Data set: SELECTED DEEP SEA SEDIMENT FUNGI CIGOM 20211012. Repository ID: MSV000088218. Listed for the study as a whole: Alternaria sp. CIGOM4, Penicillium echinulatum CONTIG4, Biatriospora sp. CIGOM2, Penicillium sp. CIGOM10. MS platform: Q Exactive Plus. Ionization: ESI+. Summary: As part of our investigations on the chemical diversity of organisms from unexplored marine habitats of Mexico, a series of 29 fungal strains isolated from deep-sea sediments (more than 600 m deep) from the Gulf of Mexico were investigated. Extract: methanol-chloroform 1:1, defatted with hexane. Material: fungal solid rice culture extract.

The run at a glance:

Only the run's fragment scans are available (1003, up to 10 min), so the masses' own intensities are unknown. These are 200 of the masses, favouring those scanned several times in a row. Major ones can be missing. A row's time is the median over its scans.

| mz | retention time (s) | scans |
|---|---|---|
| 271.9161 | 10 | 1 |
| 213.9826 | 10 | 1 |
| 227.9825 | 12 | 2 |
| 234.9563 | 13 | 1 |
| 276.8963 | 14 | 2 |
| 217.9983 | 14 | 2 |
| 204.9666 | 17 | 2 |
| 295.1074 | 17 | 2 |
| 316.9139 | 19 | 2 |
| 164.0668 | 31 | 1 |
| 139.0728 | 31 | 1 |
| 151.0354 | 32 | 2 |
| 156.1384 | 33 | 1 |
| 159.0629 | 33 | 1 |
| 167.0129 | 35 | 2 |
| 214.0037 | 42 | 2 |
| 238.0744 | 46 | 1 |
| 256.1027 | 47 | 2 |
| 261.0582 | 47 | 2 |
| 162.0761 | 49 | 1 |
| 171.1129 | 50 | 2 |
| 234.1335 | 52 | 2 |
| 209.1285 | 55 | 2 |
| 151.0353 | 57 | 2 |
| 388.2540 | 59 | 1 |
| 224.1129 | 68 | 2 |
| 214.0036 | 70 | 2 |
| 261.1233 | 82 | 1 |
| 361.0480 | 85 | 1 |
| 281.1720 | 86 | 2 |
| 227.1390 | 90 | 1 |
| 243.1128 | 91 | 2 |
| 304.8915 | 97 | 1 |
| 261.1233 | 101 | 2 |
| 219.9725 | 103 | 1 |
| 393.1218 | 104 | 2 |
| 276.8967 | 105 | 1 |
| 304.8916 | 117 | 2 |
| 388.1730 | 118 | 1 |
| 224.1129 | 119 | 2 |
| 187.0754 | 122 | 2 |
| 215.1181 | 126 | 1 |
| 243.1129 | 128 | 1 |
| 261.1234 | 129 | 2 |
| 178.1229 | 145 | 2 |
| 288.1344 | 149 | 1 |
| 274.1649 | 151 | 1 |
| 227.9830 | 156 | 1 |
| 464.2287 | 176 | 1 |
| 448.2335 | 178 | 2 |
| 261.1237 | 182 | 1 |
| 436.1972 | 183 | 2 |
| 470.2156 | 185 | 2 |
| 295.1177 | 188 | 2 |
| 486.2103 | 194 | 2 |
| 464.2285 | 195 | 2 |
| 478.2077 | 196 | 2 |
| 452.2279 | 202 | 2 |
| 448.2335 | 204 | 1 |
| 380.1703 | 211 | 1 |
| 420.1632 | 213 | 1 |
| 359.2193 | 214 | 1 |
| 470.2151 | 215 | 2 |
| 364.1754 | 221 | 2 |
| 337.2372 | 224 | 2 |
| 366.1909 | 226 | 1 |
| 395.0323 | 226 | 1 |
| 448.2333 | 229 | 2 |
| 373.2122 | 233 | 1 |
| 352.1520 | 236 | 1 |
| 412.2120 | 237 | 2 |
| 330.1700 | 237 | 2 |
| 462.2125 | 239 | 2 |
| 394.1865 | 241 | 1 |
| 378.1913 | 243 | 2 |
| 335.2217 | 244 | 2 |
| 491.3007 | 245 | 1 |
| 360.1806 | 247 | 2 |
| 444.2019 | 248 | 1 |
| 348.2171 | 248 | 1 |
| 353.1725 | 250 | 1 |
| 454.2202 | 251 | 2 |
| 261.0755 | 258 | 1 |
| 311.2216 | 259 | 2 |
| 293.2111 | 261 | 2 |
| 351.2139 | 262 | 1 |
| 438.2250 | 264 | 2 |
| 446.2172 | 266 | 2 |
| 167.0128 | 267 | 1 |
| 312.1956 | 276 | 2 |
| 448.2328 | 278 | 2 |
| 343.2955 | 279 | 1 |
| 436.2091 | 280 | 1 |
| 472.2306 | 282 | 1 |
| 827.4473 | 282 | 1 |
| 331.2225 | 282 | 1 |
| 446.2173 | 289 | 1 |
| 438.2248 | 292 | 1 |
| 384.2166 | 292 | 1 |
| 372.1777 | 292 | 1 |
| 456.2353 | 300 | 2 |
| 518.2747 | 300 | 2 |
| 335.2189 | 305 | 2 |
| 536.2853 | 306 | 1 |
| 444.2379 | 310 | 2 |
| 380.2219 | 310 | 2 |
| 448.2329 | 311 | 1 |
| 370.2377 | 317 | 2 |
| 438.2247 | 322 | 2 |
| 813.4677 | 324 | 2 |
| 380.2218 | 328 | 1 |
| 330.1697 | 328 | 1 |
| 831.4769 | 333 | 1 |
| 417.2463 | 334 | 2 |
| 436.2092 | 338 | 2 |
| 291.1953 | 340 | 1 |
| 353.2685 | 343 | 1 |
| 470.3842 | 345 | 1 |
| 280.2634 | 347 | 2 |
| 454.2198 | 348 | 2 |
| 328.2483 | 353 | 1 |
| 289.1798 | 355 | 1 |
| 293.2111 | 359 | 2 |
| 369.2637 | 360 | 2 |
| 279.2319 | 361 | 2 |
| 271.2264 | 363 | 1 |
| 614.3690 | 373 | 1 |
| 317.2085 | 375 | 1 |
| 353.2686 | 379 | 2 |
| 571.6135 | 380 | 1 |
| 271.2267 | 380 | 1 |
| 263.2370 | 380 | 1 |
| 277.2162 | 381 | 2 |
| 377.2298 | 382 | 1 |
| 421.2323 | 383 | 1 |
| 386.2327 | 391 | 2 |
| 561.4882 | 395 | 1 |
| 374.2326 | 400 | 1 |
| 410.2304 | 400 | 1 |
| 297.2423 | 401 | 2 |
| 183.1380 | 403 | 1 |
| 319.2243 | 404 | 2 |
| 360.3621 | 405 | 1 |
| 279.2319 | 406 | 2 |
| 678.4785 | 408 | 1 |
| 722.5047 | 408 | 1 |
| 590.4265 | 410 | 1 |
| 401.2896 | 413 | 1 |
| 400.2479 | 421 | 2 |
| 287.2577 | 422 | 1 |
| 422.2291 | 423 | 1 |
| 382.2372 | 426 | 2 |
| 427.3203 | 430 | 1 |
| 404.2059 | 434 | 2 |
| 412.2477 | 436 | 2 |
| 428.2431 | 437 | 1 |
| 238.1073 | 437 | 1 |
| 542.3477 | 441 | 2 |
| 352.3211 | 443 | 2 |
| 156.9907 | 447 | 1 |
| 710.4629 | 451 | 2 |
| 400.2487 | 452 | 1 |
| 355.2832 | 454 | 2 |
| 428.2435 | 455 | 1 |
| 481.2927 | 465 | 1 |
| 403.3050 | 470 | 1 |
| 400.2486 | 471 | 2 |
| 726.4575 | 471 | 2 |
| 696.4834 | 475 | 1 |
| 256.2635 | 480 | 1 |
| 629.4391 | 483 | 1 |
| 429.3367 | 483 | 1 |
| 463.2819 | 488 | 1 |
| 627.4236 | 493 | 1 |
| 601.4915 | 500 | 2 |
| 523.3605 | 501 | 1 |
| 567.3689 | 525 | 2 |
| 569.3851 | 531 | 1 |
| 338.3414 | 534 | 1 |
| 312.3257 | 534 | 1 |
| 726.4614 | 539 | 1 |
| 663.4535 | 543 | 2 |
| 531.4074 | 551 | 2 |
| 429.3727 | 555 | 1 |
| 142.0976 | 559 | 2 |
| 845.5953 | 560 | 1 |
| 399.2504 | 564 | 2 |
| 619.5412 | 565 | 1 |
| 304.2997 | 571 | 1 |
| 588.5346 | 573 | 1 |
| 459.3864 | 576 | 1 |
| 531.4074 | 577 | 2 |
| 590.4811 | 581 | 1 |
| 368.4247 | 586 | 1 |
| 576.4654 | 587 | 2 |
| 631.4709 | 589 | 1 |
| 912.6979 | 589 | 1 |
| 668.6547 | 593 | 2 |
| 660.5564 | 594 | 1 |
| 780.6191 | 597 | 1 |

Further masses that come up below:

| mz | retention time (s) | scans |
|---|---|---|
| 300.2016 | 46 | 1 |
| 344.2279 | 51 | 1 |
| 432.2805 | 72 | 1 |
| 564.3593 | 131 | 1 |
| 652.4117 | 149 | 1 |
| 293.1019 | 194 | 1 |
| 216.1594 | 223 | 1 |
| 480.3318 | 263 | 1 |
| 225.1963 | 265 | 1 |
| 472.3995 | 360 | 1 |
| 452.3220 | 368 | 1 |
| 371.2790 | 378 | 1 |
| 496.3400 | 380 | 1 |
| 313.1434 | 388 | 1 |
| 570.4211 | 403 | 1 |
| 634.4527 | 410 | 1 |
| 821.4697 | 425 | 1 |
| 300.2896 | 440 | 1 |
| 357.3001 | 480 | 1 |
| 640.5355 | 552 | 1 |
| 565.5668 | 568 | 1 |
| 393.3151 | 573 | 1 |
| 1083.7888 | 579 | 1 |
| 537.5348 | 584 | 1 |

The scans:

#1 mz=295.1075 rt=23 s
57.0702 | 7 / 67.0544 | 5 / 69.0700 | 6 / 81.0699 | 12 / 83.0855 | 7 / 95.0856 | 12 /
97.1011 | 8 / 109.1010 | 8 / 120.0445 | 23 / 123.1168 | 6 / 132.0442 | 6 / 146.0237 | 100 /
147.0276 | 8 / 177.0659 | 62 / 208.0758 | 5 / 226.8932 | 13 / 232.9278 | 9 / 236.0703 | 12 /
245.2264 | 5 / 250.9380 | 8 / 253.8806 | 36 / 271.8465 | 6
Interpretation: Tentatively cyclopenin, CN1C(=O)c2ccccc2N=C(O)C12OC2c1ccccc1 (C17H14N2O3, [M+H]+). Class: Benzodiazepines.
Fragment ions:
- m/z 236.0703 C15H10NO2+ loss of C2H5NO
- m/z 208.0758 C14H10NO+ loss of C3H5NO2
- m/z 177.0659 C9H9N2O2+
- m/z 132.0442 C8H6NO+
- m/z 120.0445 C7H6NO+
- m/z 81.0699 C6H9+
- m/z 69.0700 C5H9+
- m/z 67.0544 C5H7+
Possible structures for C17H14N2O3 [M+H]+ (probability):
- cyclopenin, CN1C(=O)c2ccccc2N=C(O)C12OC2c1ccccc1: 0.58
- other: 0.42

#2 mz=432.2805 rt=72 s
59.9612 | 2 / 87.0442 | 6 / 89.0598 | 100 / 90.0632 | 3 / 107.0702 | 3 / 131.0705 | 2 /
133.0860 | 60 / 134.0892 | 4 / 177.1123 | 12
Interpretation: [M+NH4]+ of C18H38O10, probably Nonaethylene glycol, OCCOCCOCCOCCOCCOCCOCCOCCOCCO. Class: Organooxygen compounds.
Fragment ions:
- m/z 177.1123 C8H17O4+
- m/z 133.0860 C6H13O3+
- m/z 89.0598 C4H9O2+
- m/z 87.0442 C4H7O2+
Possible structures for C18H38O10 [M+NH4]+ (probability):
- Nonaethylene glycol, OCCOCCOCCOCCOCCOCCOCCOCCOCCO: 0.86
- other: 0.14

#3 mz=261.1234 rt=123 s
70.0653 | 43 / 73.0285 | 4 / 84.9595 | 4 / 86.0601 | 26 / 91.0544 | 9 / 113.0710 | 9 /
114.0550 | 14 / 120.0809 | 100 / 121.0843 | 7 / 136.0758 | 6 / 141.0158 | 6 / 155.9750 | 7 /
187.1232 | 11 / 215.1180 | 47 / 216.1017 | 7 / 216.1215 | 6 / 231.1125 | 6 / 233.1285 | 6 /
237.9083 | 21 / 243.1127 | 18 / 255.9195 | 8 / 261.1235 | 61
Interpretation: [M+H]+ of C14H16N2O3; probably cyclo(-L-Phe-D-6-Hyp), O=C1C(Cc2ccccc2)N=C(O)C2(O)CCCN12 or a near isomer. Class: Carboxylic acids and derivatives.
Fragment ions:
- m/z 261.1235 C14H17N2O3+ (precursor)
- m/z 243.1127 C14H15N2O2+ loss of H2O
- m/z 233.1285 C13H17N2O2+ loss of CO
- m/z 231.1125 C13H15N2O2+ loss of CH2O
- m/z 216.1017 C13H14NO2+ loss of CH3NO
- m/z 215.1180 C13H15N2O+ loss of CH2O2
- m/z 187.1232 C12H15N2+ loss of C2H2O3
- m/z 136.0758 C8H10NO+
- m/z 120.0809 C8H10N+
- m/z 114.0550 C5H8NO2+
- m/z 113.0710 C5H9N2O+
- m/z 91.0544 C7H7+
- m/z 86.0601 C4H8NO+
- m/z 73.0285 C3H5O2+
- m/z 70.0653 C4H8N+
Possible structures for C14H16N2O3 [M+H]+ (probability):
- cyclo(-L-Phe-D-6-Hyp), O=C1C(Cc2ccccc2)N=C(O)C2(O)CCCN12: 0.19
- cyclo(Phe-4-Hyp), O=C1C(Cc2ccccc2)N=C(O)C2CC(O)CN12: 0.04
- 3S-hydroxylcyclo(S-Pro-S-Phe), O=C1NC(Cc2ccccc2)C(=O)N2C(O)CCC12: 0.03
- other: 0.74

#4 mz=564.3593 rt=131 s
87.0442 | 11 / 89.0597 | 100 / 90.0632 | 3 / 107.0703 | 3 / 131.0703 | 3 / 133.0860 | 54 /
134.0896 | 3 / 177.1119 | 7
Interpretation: [M+NH4]+ of C24H50O13. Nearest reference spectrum dodecaethylene glycol, OCCOCCOCCOCCOCCOCCOCCOCCOCCOCCOCCOCCO; the fit is partial, so an isomer is as likely. Belongs to Organooxygen compounds.
Fragment ions:
- m/z 177.1119 C8H17O4+
- m/z 133.0860 C6H13O3+
- m/z 131.0703 C6H11O3+
- m/z 89.0597 C4H9O2+
- m/z 87.0442 C4H7O2+

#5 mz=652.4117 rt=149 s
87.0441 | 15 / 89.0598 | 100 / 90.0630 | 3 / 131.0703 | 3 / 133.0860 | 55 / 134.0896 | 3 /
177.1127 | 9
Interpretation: C28H58O15, [M+NH4]+: HO-PEG14-OH or an isomer (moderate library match). O(CCOCCOCCOCCO)CCOCCOCCOCCOCCOCCOCCOCCOCCOCCO.
Fragment ions:
- m/z 177.1127 C8H17O4+
- m/z 133.0860 C6H13O3+
- m/z 131.0703 C6H11O3+
- m/z 89.0598 C4H9O2+
- m/z 87.0441 C4H7O2+

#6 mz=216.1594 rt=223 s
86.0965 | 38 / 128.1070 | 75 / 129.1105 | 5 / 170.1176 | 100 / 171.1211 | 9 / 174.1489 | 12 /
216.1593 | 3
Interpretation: Best structure, with high confidence: Ethyl 3-(N-butylacetamido)propionate, CCCCN(CCC(=O)OCC)C(C)=O (C11H21NO3, [M+H]+). Class: Carboxylic acids and derivatives.
Fragment ions:
- m/z 216.1593 C11H22NO3+ (precursor)
- m/z 174.1489 C9H20NO2+ loss of C2H2O
- m/z 170.1176 C9H16NO2+ loss of C2H6O
- m/z 128.1070 C7H14NO+ loss of C4H8O2
- m/z 86.0965 C5H12N+
Possible structures for C11H21NO3 [M+H]+ (probability):
- Ethyl 3-(N-butylacetamido)propionate, CCCCN(CCC(=O)OCC)C(C)=O: 0.95
- other: 0.05

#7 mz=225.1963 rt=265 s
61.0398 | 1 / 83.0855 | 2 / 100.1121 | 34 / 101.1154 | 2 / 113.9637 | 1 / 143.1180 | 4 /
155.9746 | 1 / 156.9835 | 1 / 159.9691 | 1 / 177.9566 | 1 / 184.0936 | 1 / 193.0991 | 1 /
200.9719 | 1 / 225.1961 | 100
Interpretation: Tentatively Dicyclohexylurea, O=C(NC1CCCCC1)NC1CCCCC1 (C13H24N2O, [M+H]+). This spectrum alone may not be enough to confirm it.
Fragment ions:
- m/z 225.1961 C13H25N2O+ (precursor)
- m/z 143.1180 C7H15N2O+ loss of C6H10
- m/z 100.1121 C6H14N+
- m/z 83.0855 C6H11+
Possible structures for C13H24N2O [M+H]+ (probability):
- Dicyclohexylurea, O=C(NC1CCCCC1)NC1CCCCC1: 0.62
- other: 0.38

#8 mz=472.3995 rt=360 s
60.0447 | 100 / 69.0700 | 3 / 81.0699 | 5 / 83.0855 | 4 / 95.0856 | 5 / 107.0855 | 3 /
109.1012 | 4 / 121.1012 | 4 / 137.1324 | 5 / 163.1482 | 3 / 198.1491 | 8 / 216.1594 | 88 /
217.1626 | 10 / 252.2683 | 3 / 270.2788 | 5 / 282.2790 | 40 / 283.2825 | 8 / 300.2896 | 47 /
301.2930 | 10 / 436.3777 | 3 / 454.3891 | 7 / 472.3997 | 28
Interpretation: A weak lead: Cer 27:1;O4, C27H53NO5, [M+H]+.
Fragment ions:
- m/z 472.3997 C27H54NO5+ (precursor)
- m/z 454.3891 C27H52NO4+ loss of H2O
- m/z 300.2896 C18H38NO2+
- m/z 282.2790 C18H36NO+
- m/z 270.2788 C17H36NO+
- m/z 216.1594 C11H22NO3+
- m/z 198.1491 C11H20NO2+
- m/z 137.1324 C10H17+
- m/z 121.1012 C9H13+
- m/z 109.1012 C8H13+
- m/z 95.0856 C7H11+
- m/z 83.0855 C6H11+
- m/z 81.0699 C6H9+
- m/z 60.0447 C2H6NO+

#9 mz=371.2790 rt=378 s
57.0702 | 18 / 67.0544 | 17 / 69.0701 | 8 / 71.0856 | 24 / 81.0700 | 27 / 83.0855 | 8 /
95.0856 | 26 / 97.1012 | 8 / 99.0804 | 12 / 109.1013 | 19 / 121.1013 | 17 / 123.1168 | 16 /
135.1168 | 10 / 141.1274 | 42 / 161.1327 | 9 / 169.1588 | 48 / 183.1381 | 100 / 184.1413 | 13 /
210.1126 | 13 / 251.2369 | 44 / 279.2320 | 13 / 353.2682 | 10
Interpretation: A weak lead: MG 18:2;O, C21H38O5, [M+H]+.
Fragment ions:
- m/z 353.2682 C21H37O4+ loss of H2O
- m/z 279.2320 C18H31O2+ loss of C3H8O3
- m/z 251.2369 C17H31O+
- m/z 183.1381 C11H19O2+
- m/z 169.1588 C11H21O+
- m/z 141.1274 C9H17O+
- m/z 135.1168 C10H15+
- m/z 123.1168 C9H15+
- m/z 121.1013 C9H13+
- m/z 109.1013 C8H13+
- m/z 99.0804 C6H11O+
- m/z 97.1012 C7H13+
- m/z 95.0856 C7H11+
- m/z 83.0855 C6H11+
- m/z 81.0700 C6H9+
- m/z 71.0856 C5H11+
- m/z 69.0701 C5H9+
- m/z 67.0544 C5H7+
- m/z 57.0702 C4H9+

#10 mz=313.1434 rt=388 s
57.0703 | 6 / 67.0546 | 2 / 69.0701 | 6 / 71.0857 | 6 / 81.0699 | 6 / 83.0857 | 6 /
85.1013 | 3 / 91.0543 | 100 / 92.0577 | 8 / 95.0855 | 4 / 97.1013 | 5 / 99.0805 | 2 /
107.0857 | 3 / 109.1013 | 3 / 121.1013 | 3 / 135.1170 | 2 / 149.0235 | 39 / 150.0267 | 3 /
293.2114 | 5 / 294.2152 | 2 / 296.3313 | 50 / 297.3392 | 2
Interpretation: [M+H]+ of C19H20O4; probably Benzyl butyl phthalate, CCCCOC(=O)c1ccccc1C(=O)OCc1ccccc1 or a near isomer. Class: Benzene and substituted derivatives.
Fragment ions:
- m/z 149.0235 C8H5O3+
- m/z 97.1013 C7H13+
- m/z 95.0855 C7H11+
- m/z 91.0543 C7H7+
- m/z 83.0857 C6H11+
- m/z 81.0699 C6H9+
- m/z 71.0857 C5H11+
- m/z 69.0701 C5H9+
- m/z 57.0703 C4H9+
Possible structures for C19H20O4 [M+H]+ (probability):
- Benzyl butyl phthalate, CCCCOC(=O)c1ccccc1C(=O)OCc1ccccc1: 0.36
- other: 0.64

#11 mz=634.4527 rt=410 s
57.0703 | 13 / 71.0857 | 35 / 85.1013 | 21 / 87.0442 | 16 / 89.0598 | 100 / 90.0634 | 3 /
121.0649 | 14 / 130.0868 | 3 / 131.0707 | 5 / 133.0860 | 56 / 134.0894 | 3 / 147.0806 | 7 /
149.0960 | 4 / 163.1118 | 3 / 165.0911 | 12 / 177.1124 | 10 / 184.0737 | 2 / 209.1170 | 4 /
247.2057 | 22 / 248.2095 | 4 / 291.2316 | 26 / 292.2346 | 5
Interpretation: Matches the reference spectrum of Nonoxynol-9. Formula C33H60O10, ion [M+NH4]+, structure CCCCCCCCCc1ccc(OCCOCCOCCOCCOCCOCCOCCOCCOCCO)cc1. (Benzenoids / Phenol ethers).
Fragment ions:
- m/z 291.2316 C19H31O2+
- m/z 247.2057 C17H27O+
- m/z 209.1170 C12H17O3+
- m/z 177.1124 C8H17O4+
- m/z 165.0911 C10H13O2+
- m/z 163.1118 C11H15O+
- m/z 149.0960 C10H13O+
- m/z 147.0806 C10H11O+
- m/z 133.0860 C6H13O3+
- m/z 131.0707 C6H11O3+
- m/z 121.0649 C8H9O+
- m/z 89.0598 C4H9O2+
- m/z 87.0442 C4H7O2+
- m/z 85.1013 C6H13+
- m/z 71.0857 C5H11+
- m/z 57.0703 C4H9+

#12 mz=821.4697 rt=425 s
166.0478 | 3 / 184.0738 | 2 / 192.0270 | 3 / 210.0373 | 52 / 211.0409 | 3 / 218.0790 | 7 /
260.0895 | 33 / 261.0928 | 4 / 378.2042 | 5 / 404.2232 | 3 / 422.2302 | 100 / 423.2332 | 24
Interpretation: [2M+Na]+ of C24H33NO4, probably Altersetin, CC=CC=CC1C=CC2CC(C)CCC2C1(C)C(O)=C1C(=O)NC(C(C)O)C1=O. Class: Pyrrolines. This ion alone may not settle the call.
Fragment ions:
- m/z 422.2302 C24H33NNaO4+
- m/z 378.2042 C22H29NNaO3+
- m/z 260.0895 C12H15NNaO4+
- m/z 218.0790 C10H13NNaO3+
- m/z 210.0373 C7H9NNaO5+

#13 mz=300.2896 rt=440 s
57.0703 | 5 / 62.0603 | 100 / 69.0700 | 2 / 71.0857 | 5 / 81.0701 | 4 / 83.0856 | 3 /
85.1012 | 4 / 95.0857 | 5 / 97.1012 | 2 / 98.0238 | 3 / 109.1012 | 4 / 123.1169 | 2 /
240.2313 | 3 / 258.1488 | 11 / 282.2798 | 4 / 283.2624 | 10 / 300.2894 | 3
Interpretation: [M+H]+, C18H37NO2, CCCCCCCCCCCCCCCC(=O)NCCO, Palmitoylethanolamide [level 2] In shorthand, NAE 16:0. Chain, branch and double-bond positions are not determined. Belongs to Organic acids and derivatives > Carboximidic acids and derivatives.
Fragment ions:
- m/z 300.2894 C18H38NO2+ (precursor)
- m/z 283.2624 C18H35O2+ loss of NH3
- m/z 282.2798 C18H36NO+ loss of H2O
- m/z 123.1169 C9H15+
- m/z 109.1012 C8H13+
- m/z 97.1012 C7H13+
- m/z 95.0857 C7H11+
- m/z 85.1012 C6H13+
- m/z 83.0856 C6H11+
- m/z 81.0701 C6H9+
- m/z 71.0857 C5H11+
- m/z 69.0700 C5H9+
- m/z 62.0603 C2H8NO+
- m/z 57.0703 C4H9+

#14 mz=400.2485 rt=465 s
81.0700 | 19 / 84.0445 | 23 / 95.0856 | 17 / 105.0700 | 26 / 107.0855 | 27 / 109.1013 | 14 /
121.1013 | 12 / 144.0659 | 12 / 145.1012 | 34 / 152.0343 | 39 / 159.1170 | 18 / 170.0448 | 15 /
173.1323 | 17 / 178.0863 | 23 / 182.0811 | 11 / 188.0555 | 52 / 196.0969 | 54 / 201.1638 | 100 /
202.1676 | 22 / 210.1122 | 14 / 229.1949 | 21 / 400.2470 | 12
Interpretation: [M+H]+ of C24H33NO4, probably Altersetin, CC=CC=CC1C=CC2CC(C)CCC2C1(C)C(O)=C1C(=O)NC(C(C)O)C1=O. Class: Pyrrolines.
Fragment ions:
- m/z 400.2470 C24H34NO4+ (precursor)
- m/z 229.1949 C17H25+
- m/z 210.1122 C11H16NO3+
- m/z 201.1638 C15H21+
- m/z 196.0969 C10H14NO3+
- m/z 182.0811 C9H12NO3+
- m/z 178.0863 C10H12NO2+
- m/z 173.1323 C13H17+
- m/z 170.0448 C7H8NO4+
- m/z 152.0343 C7H6NO3+
- m/z 145.1012 C11H13+
- m/z 144.0659 C6H10NO3+
- m/z 121.1013 C9H13+
- m/z 109.1013 C8H13+
- m/z 107.0855 C8H11+
- m/z 105.0700 C8H9+
- m/z 95.0856 C7H11+
- m/z 84.0445 C4H6NO+
- m/z 81.0700 C6H9+
Possible structures for C24H33NO4 [M+H]+ (probability):
- Altersetin, CC=CC=CC1C=CC2CC(C)CCC2C1(C)C(O)=C1C(=O)NC(C(C)O)C1=O: 0.79
- CC=CC=CC1C=CC2CC(C)CCC2C1(C)C(O)=C1C(=O)C(CO)N(C)C1=O: 0.10
- other: 0.11

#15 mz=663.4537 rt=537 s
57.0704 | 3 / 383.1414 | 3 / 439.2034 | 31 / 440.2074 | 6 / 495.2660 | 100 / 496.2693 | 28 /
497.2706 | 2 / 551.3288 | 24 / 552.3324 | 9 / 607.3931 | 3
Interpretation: [M+H]+ of C42H63O4P, probably Tris(2,4-di-tert-butylphenyl)phosphate, CC(C)(C)c1ccc(OP(=O)(Oc2ccc(C(C)(C)C)cc2C(C)(C)C)Oc2ccc(C(C)(C)C)cc2C(C)(C)C)c(C(C)(C)C)c1. Class: Organic phosphoric acids and derivatives.
Fragment ions:
- m/z 551.3288 C34H48O4P+
- m/z 495.2660 C30H40O4P+
- m/z 439.2034 C26H32O4P+
Possible structures for C42H63O4P [M+H]+ (probability):
- Tris(2,4-di-tert-butylphenyl)phosphate, CC(C)(C)c1ccc(OP(=O)(Oc2ccc(C(C)(C)C)cc2C(C)(C)C)Oc2ccc(C(C)(C)C)cc2C(C)(C)C)c(C(C)(C)C)c1: 0.83
- other: 0.17

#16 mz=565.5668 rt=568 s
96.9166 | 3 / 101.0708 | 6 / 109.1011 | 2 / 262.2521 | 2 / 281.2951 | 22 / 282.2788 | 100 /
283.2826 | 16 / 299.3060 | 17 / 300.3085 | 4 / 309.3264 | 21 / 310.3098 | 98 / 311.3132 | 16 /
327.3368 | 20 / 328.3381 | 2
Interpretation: [M+H]+ of C36H72N2O2; probably N-[2-(hexadecanoylamino)ethyl]octadecanamide, CCCCCCCCCCCCCCCCCC(=O)NCCNC(=O)CCCCCCCCCCCCCCC or a near isomer. Class: Fatty Acyls.
Fragment ions:
- m/z 327.3368 C20H43N2O+
- m/z 310.3098 C20H40NO+
- m/z 309.3264 C20H41N2+
- m/z 299.3060 C18H39N2O+
- m/z 282.2788 C18H36NO+
- m/z 281.2951 C18H37N2+
- m/z 101.0708 C4H9N2O+

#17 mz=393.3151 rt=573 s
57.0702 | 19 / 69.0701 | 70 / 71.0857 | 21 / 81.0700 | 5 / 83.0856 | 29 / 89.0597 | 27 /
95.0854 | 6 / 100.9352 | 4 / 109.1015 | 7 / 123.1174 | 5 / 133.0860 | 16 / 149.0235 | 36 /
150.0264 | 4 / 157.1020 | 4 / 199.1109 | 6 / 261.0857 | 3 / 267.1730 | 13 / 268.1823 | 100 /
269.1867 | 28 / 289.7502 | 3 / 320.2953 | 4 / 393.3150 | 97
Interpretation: Tentatively Ergosta-4,6,8(14),22-tetraen-3-one, CC(C)C(C)C=CC(C)C1CCC2=C3C=CC4=CC(=O)CCC4(C)C3CCC21C (C28H40O, [M+H]+). A better scan would help confirm this.
Fragment ions:
- m/z 393.3150 C28H41O+ (precursor)
- m/z 268.1823 C19H24O+•
- m/z 199.1109 C14H15O+
- m/z 123.1174 C9H15+
- m/z 109.1015 C8H13+
- m/z 95.0854 C7H11+
- m/z 83.0856 C6H11+
- m/z 81.0700 C6H9+
- m/z 71.0857 C5H11+
- m/z 69.0701 C5H9+
- m/z 57.0702 C4H9+
Possible structures for C28H40O [M+H]+ (probability):
- Ergosta-4,6,8(14),22-tetraen-3-one, CC(C)C(C)C=CC(C)C1CCC2=C3C=CC4=CC(=O)CCC4(C)C3CCC21C: 0.62
- other: 0.38

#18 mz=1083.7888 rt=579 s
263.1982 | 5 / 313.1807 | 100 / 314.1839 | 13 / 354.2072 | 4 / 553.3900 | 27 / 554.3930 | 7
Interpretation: [2M+Na]+ of C30H58O5S; probably CCCCCCCCCCCCOC(=O)CCSCCC(=O)OCCCCCCC(O)CCCCC or a near isomer. Class: Carboxylic acids and derivatives. This ion alone may not settle the call.
Fragment ions:
- m/z 263.1982 C15H28NaO2+

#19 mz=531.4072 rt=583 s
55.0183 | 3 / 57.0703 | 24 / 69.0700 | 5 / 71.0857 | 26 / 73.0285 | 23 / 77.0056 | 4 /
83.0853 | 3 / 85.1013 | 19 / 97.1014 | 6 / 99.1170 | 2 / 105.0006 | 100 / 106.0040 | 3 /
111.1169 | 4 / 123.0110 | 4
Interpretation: Appears at about the same time as scan 18, and the two masses fit one molecule, C30H58O5S, as [2M+Na]+ there and [M+H]+ here. [M+H]+ of C30H58O5S; probably CCCCCCCCCCCCOC(=O)CCSCCC(=O)OCCCCCCC(O)CCCCC or a near isomer. Class: Carboxylic acids and derivatives.
Fragment ions:
- m/z 123.0110 C3H7O3S+
- m/z 111.1169 C8H15+
- m/z 105.0006 C3H5O2S+
- m/z 97.1014 C7H13+
- m/z 85.1013 C6H13+
- m/z 73.0285 C3H5O2+
- m/z 71.0857 C5H11+
- m/z 69.0700 C5H9+
- m/z 57.0703 C4H9+

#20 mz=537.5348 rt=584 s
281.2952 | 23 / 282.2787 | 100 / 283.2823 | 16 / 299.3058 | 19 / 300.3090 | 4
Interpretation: Tentatively N-[2-(hexadecanoylamino)ethyl]hexadecanamide, CCCCCCCCCCCCCCCC(=O)NCCNC(=O)CCCCCCCCCCCCCCC or a related isomer (C34H68N2O2, [M+H]+). Class: Fatty Acyls.
Fragment ions:
- m/z 299.3058 C18H39N2O+
- m/z 282.2787 C18H36NO+
- m/z 281.2952 C18H37N2+

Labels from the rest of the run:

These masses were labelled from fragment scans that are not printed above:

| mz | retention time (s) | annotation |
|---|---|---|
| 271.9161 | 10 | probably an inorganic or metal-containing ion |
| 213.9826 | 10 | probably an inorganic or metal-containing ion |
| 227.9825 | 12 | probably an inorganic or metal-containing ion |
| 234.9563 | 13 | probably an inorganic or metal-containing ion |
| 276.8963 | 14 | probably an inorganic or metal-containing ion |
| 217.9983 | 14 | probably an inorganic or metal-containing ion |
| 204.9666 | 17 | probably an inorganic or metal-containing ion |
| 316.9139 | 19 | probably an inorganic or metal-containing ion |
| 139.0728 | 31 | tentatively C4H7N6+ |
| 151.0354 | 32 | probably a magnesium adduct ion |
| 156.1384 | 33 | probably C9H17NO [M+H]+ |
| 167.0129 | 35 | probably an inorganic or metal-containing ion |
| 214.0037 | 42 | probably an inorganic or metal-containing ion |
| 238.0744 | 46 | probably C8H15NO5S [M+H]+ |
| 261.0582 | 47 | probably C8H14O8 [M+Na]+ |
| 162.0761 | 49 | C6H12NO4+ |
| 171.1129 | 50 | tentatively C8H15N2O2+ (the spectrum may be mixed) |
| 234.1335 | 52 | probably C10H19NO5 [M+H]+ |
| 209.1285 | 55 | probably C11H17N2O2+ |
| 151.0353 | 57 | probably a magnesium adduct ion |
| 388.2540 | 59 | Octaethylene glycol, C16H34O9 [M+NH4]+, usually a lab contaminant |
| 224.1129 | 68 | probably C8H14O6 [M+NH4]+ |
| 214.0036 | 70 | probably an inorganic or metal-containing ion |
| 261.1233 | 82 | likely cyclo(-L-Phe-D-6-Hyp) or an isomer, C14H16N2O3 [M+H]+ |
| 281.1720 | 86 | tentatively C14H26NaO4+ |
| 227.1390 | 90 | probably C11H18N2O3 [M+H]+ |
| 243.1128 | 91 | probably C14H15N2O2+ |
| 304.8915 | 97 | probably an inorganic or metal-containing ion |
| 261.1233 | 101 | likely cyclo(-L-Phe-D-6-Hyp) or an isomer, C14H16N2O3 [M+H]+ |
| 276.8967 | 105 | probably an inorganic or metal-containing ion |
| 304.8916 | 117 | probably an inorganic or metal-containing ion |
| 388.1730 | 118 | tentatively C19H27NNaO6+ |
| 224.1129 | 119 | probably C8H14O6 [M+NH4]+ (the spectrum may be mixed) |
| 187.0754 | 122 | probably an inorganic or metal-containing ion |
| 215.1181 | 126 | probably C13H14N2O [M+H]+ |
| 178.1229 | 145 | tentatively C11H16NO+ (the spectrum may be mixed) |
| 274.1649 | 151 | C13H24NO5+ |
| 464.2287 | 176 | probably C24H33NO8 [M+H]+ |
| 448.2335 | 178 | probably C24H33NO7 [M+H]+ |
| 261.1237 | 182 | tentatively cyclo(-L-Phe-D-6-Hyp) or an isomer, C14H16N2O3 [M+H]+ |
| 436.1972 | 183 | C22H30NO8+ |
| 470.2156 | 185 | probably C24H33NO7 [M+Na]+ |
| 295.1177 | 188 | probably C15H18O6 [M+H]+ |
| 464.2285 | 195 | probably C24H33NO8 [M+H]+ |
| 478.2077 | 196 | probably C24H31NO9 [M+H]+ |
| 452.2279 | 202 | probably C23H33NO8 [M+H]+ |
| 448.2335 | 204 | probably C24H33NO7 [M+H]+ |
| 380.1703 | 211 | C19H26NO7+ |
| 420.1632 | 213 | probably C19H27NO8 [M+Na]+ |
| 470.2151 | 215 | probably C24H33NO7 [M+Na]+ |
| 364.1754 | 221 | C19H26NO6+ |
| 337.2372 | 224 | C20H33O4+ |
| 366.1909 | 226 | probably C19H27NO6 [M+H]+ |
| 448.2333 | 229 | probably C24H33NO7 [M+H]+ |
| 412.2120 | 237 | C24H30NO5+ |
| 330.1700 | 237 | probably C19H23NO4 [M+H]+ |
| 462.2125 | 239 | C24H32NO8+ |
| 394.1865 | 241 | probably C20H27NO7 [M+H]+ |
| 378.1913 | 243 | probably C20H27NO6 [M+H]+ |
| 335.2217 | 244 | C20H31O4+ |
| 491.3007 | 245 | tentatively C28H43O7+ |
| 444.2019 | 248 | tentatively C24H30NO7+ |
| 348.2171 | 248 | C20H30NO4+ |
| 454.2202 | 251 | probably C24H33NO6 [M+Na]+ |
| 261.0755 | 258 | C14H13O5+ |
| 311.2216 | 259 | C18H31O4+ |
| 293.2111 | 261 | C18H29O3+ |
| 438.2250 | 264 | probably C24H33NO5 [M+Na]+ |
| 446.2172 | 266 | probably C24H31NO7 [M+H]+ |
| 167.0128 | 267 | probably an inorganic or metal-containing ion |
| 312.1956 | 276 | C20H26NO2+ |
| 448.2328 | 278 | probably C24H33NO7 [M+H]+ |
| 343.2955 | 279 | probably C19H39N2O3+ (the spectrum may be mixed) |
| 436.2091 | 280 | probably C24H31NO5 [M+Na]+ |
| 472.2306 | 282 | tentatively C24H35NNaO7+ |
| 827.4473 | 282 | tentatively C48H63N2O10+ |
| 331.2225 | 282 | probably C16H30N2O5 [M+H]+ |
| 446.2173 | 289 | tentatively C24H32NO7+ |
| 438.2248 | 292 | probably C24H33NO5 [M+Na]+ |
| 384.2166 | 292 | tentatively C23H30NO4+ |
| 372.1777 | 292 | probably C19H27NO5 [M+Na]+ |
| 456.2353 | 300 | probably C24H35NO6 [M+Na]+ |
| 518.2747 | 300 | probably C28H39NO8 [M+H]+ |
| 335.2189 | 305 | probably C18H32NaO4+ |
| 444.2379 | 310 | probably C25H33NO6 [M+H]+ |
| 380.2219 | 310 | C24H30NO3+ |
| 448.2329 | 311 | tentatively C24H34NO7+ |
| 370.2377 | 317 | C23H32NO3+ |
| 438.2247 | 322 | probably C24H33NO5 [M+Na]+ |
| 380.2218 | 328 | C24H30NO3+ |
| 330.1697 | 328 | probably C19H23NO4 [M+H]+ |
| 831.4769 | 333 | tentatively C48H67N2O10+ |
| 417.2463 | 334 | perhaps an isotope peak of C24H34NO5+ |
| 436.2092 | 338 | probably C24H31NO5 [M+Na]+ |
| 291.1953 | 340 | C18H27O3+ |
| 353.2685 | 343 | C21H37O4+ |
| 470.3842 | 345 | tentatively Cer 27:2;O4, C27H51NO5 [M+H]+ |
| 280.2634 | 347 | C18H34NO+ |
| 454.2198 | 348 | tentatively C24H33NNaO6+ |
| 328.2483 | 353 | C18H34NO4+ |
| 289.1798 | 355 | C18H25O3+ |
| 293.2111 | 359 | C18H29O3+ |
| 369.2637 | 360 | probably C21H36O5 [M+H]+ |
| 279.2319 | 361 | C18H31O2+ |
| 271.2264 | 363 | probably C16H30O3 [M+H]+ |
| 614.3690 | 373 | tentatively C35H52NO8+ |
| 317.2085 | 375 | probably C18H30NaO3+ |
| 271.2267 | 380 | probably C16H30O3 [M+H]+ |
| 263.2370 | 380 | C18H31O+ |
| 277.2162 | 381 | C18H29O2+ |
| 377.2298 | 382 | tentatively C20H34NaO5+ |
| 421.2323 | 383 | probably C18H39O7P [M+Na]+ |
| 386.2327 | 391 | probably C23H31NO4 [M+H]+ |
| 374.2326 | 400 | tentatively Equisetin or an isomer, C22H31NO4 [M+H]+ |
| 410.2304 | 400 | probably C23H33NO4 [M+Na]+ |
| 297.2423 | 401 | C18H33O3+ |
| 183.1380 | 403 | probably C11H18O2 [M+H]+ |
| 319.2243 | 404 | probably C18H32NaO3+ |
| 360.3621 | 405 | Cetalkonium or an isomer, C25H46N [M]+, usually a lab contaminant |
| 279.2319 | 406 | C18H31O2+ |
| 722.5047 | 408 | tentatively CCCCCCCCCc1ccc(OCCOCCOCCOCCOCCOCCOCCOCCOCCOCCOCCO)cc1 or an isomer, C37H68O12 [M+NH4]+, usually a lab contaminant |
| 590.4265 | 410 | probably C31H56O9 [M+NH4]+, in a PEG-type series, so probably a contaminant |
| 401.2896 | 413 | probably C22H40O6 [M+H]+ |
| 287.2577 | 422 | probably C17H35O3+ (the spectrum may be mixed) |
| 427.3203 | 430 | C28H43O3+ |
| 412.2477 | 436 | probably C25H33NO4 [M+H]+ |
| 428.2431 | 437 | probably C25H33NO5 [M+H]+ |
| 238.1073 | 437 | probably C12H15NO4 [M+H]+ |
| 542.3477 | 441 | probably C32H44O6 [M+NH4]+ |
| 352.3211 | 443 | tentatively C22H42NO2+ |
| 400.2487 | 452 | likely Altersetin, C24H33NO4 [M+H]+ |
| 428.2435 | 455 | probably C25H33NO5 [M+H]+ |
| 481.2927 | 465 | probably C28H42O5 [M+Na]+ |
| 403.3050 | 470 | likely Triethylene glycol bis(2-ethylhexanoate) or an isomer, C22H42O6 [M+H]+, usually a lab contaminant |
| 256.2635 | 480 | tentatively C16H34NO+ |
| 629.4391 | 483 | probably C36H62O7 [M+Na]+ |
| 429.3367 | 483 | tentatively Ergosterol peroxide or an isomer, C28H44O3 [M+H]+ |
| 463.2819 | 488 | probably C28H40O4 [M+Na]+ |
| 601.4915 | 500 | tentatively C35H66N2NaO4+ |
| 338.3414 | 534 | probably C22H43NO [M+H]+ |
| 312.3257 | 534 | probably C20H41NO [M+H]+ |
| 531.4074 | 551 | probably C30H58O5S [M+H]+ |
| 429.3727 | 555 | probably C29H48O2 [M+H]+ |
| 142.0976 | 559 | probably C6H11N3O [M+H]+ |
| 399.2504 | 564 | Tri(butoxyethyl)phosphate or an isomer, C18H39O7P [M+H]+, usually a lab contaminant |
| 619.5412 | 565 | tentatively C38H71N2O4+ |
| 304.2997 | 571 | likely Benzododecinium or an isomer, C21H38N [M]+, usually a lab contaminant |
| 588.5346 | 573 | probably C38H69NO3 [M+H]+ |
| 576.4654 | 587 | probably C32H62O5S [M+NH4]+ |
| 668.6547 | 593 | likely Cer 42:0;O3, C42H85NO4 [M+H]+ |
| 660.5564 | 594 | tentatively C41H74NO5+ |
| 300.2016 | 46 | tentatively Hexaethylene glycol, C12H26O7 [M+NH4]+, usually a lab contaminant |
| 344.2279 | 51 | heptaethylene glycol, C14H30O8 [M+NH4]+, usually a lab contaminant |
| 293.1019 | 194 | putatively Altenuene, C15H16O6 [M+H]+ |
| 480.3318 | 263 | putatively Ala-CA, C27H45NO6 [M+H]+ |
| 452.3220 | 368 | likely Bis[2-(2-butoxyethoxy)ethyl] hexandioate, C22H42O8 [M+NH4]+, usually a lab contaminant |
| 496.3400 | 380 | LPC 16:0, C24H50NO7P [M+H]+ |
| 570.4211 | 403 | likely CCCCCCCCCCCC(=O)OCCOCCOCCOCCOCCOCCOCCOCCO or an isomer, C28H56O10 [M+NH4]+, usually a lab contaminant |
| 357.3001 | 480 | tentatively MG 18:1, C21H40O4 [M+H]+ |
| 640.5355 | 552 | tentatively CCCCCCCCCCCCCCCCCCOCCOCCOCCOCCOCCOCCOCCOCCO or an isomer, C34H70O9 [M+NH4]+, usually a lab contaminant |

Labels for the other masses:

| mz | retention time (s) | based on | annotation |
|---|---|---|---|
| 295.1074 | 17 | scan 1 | tentatively cyclopenin, C17H14N2O3 [M+H]+ |
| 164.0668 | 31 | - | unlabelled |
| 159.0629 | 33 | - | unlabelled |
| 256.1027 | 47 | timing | probably [M+NH4]+ of the molecule that gives 261.0582 (C8H14O8) |
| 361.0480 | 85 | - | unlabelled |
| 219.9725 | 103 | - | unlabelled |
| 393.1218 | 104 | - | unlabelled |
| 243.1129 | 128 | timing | probably [M+H-H2O]+ of the molecule that gives 261.1234 (likely cyclo(-L-Phe-D-6-Hyp) or an isomer) |
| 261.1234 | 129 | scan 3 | likely cyclo(-L-Phe-D-6-Hyp) or an isomer, C14H16N2O3 [M+H]+ |
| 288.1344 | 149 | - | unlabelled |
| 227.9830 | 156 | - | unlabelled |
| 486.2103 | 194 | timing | probably [M+Na]+ of the molecule that gives 464.2285 (C24H33NO8) |
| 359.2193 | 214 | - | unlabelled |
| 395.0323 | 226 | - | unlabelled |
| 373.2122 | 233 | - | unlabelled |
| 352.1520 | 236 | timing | probably [M+Na]+ of the molecule that gives 330.1700 (C19H23NO4) |
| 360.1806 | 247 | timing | probably [M+H-H2O]+ of the molecule that gives 378.1913 (C20H27NO6) |
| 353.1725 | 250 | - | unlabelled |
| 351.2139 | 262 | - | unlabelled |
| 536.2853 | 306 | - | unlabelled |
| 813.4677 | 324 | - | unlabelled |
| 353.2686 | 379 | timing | probably [M+H-H2O]+ of the molecule that gives 371.2790 (tentatively MG 18:2;O) |
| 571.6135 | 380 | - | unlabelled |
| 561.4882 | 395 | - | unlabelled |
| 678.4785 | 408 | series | likely a PEG-type polymer or detergent, one of a series with steps of C2H4O |
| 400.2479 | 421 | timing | probably [M+H]+ of the molecule that gives 821.4697 (likely Altersetin) |
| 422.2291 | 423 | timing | probably [M+Na]+ of the molecule that gives 821.4697 (likely Altersetin) |
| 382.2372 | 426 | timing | probably [M+H-H2O]+ of the molecule that gives 821.4697 (likely Altersetin) |
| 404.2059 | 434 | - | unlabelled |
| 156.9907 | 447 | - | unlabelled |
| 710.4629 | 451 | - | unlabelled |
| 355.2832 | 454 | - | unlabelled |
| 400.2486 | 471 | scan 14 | likely Altersetin, C24H33NO4 [M+H]+ |
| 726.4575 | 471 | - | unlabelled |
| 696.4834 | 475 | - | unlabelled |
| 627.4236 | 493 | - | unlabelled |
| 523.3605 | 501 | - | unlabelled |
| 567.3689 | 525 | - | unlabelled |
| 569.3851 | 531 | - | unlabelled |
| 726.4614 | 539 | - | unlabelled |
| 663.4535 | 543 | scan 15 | likely Tris(2,4-di-tert-butylphenyl)phosphate, C42H63O4P [M+H]+, usually a lab contaminant |
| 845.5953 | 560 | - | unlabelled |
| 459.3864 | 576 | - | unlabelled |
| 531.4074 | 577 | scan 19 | likely CCCCCCCCCCCCOC(=O)CCSCCC(=O)OCCCCCCC(O)CCCCC or an isomer, C30H58O5S [M+H]+, usually a lab contaminant |
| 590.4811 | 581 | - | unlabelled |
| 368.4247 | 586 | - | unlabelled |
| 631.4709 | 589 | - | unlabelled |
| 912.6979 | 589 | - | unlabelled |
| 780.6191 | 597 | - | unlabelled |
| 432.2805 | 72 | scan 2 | likely Nonaethylene glycol, C18H38O10 [M+NH4]+, usually a lab contaminant |
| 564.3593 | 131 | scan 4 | tentatively dodecaethylene glycol or an isomer, C24H50O13 [M+NH4]+, usually a lab contaminant |
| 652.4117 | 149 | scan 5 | tentatively HO-PEG14-OH or an isomer, C28H58O15 [M+NH4]+, usually a lab contaminant |
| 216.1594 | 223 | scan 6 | Ethyl 3-(N-butylacetamido)propionate, C11H21NO3 [M+H]+ |
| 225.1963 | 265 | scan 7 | tentatively Dicyclohexylurea, C13H24N2O [M+H]+, usually a lab contaminant |
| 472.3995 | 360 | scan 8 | tentatively Cer 27:1;O4, C27H53NO5 [M+H]+ |
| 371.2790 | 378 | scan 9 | tentatively MG 18:2;O, C21H38O5 [M+H]+ |
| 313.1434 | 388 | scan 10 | likely Benzyl butyl phthalate or an isomer, C19H20O4 [M+H]+, usually a lab contaminant |
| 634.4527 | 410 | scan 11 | putatively Nonoxynol-9, C33H60O10 [M+NH4]+, usually a lab contaminant |
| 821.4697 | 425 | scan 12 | likely Altersetin, C24H33NO4 [2M+Na]+ |
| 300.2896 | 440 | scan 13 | putatively Palmitoylethanolamide or an isomer, C18H37NO2 [M+H]+ |
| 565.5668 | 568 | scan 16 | likely N-[2-(hexadecanoylamino)ethyl]octadecanamide or an isomer, C36H72N2O2 [M+H]+, usually a lab contaminant |
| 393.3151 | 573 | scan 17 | tentatively Ergosta-4,6,8(14),22-tetraen-3-one, C28H40O [M+H]+ |
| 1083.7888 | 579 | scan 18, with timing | probably [2M+Na]+ of the molecule that gives 531.4074 (likely CCCCCCCCCCCCOC(=O)CCSCCC(=O)OCCCCCCC(O)CCCCC or an isomer), usually a lab contaminant |
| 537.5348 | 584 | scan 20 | tentatively N-[2-(hexadecanoylamino)ethyl]hexadecanamide or an isomer, C34H68N2O2 [M+H]+, usually a lab contaminant |

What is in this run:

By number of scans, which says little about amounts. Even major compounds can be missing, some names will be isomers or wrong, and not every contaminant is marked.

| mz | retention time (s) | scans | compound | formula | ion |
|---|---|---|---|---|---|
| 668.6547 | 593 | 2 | likely Cer 42:0;O3 | C42H85NO4 | [M+H]+ |
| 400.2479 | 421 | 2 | likely Altersetin | C24H33NO4 | probably [M+H]+ |
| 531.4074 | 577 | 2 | likely CCCCCCCCCCCCOC(=O)CCSCCC(=O)OCCCCCCC(O)CCCCC or an isomer, usually a lab contaminant | C30H58O5S | [M+H]+ |
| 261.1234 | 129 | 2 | likely cyclo(-L-Phe-D-6-Hyp) or an isomer | C14H16N2O3 | [M+H]+ |
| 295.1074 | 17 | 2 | tentatively cyclopenin | C17H14N2O3 | [M+H]+ |
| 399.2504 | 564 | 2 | Tri(butoxyethyl)phosphate or an isomer, usually a lab contaminant | C18H39O7P | [M+H]+ |
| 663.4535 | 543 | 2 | likely Tris(2,4-di-tert-butylphenyl)phosphate, usually a lab contaminant | C42H63O4P | [M+H]+ |
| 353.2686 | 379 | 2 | tentatively MG 18:2;O | C21H38O5 | probably [M+H-H2O]+ |
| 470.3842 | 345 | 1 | tentatively Cer 27:2;O4 | C27H51NO5 | [M+H]+ |
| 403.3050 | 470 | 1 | likely Triethylene glycol bis(2-ethylhexanoate) or an isomer, usually a lab contaminant | C22H42O6 | [M+H]+ |
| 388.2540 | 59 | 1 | Octaethylene glycol, usually a lab contaminant | C16H34O9 | [M+NH4]+ |
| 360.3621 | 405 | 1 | Cetalkonium or an isomer, usually a lab contaminant | C25H46N | [M]+ |
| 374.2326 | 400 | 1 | tentatively Equisetin or an isomer | C22H31NO4 | [M+H]+ |
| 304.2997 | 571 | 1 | likely Benzododecinium or an isomer, usually a lab contaminant | C21H38N | [M]+ |
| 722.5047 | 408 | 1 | tentatively CCCCCCCCCc1ccc(OCCOCCOCCOCCOCCOCCOCCOCCOCCOCCOCCO)cc1 or an isomer, usually a lab contaminant | C37H68O12 | [M+NH4]+ |
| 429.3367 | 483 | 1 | tentatively Ergosterol peroxide or an isomer | C28H44O3 | [M+H]+ |
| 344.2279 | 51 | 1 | heptaethylene glycol, usually a lab contaminant | C14H30O8 | [M+NH4]+ |
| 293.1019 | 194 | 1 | putatively Altenuene | C15H16O6 | [M+H]+ |
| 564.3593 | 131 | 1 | tentatively dodecaethylene glycol or an isomer, usually a lab contaminant | C24H50O13 | [M+NH4]+ |
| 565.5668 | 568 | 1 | likely N-[2-(hexadecanoylamino)ethyl]octadecanamide or an isomer, usually a lab contaminant | C36H72N2O2 | [M+H]+ |
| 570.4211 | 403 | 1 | likely CCCCCCCCCCCC(=O)OCCOCCOCCOCCOCCOCCOCCOCCO or an isomer, usually a lab contaminant | C28H56O10 | [M+NH4]+ |
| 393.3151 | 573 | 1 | tentatively Ergosta-4,6,8(14),22-tetraen-3-one | C28H40O | [M+H]+ |
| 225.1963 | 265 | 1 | tentatively Dicyclohexylurea, usually a lab contaminant | C13H24N2O | [M+H]+ |
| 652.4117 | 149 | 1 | tentatively HO-PEG14-OH or an isomer, usually a lab contaminant | C28H58O15 | [M+NH4]+ |
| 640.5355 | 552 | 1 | tentatively CCCCCCCCCCCCCCCCCCOCCOCCOCCOCCOCCOCCOCCOCCO or an isomer, usually a lab contaminant | C34H70O9 | [M+NH4]+ |
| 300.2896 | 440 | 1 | putatively Palmitoylethanolamide or an isomer | C18H37NO2 | [M+H]+ |
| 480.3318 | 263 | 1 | putatively Ala-CA | C27H45NO6 | [M+H]+ |
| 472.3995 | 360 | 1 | tentatively Cer 27:1;O4 | C27H53NO5 | [M+H]+ |
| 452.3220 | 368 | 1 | likely Bis[2-(2-butoxyethoxy)ethyl] hexandioate, usually a lab contaminant | C22H42O8 | [M+NH4]+ |
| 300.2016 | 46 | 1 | tentatively Hexaethylene glycol, usually a lab contaminant | C12H26O7 | [M+NH4]+ |
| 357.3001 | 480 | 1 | tentatively MG 18:1 | C21H40O4 | [M+H]+ |
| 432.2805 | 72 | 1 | likely Nonaethylene glycol, usually a lab contaminant | C18H38O10 | [M+NH4]+ |
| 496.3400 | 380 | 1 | LPC 16:0 | C24H50NO7P | [M+H]+ |
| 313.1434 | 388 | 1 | likely Benzyl butyl phthalate or an isomer, usually a lab contaminant | C19H20O4 | [M+H]+ |
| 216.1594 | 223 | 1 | Ethyl 3-(N-butylacetamido)propionate | C11H21NO3 | [M+H]+ |
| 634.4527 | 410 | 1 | putatively Nonoxynol-9, usually a lab contaminant | C33H60O10 | [M+NH4]+ |
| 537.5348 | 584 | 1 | tentatively N-[2-(hexadecanoylamino)ethyl]hexadecanamide or an isomer, usually a lab contaminant | C34H68N2O2 | [M+H]+ |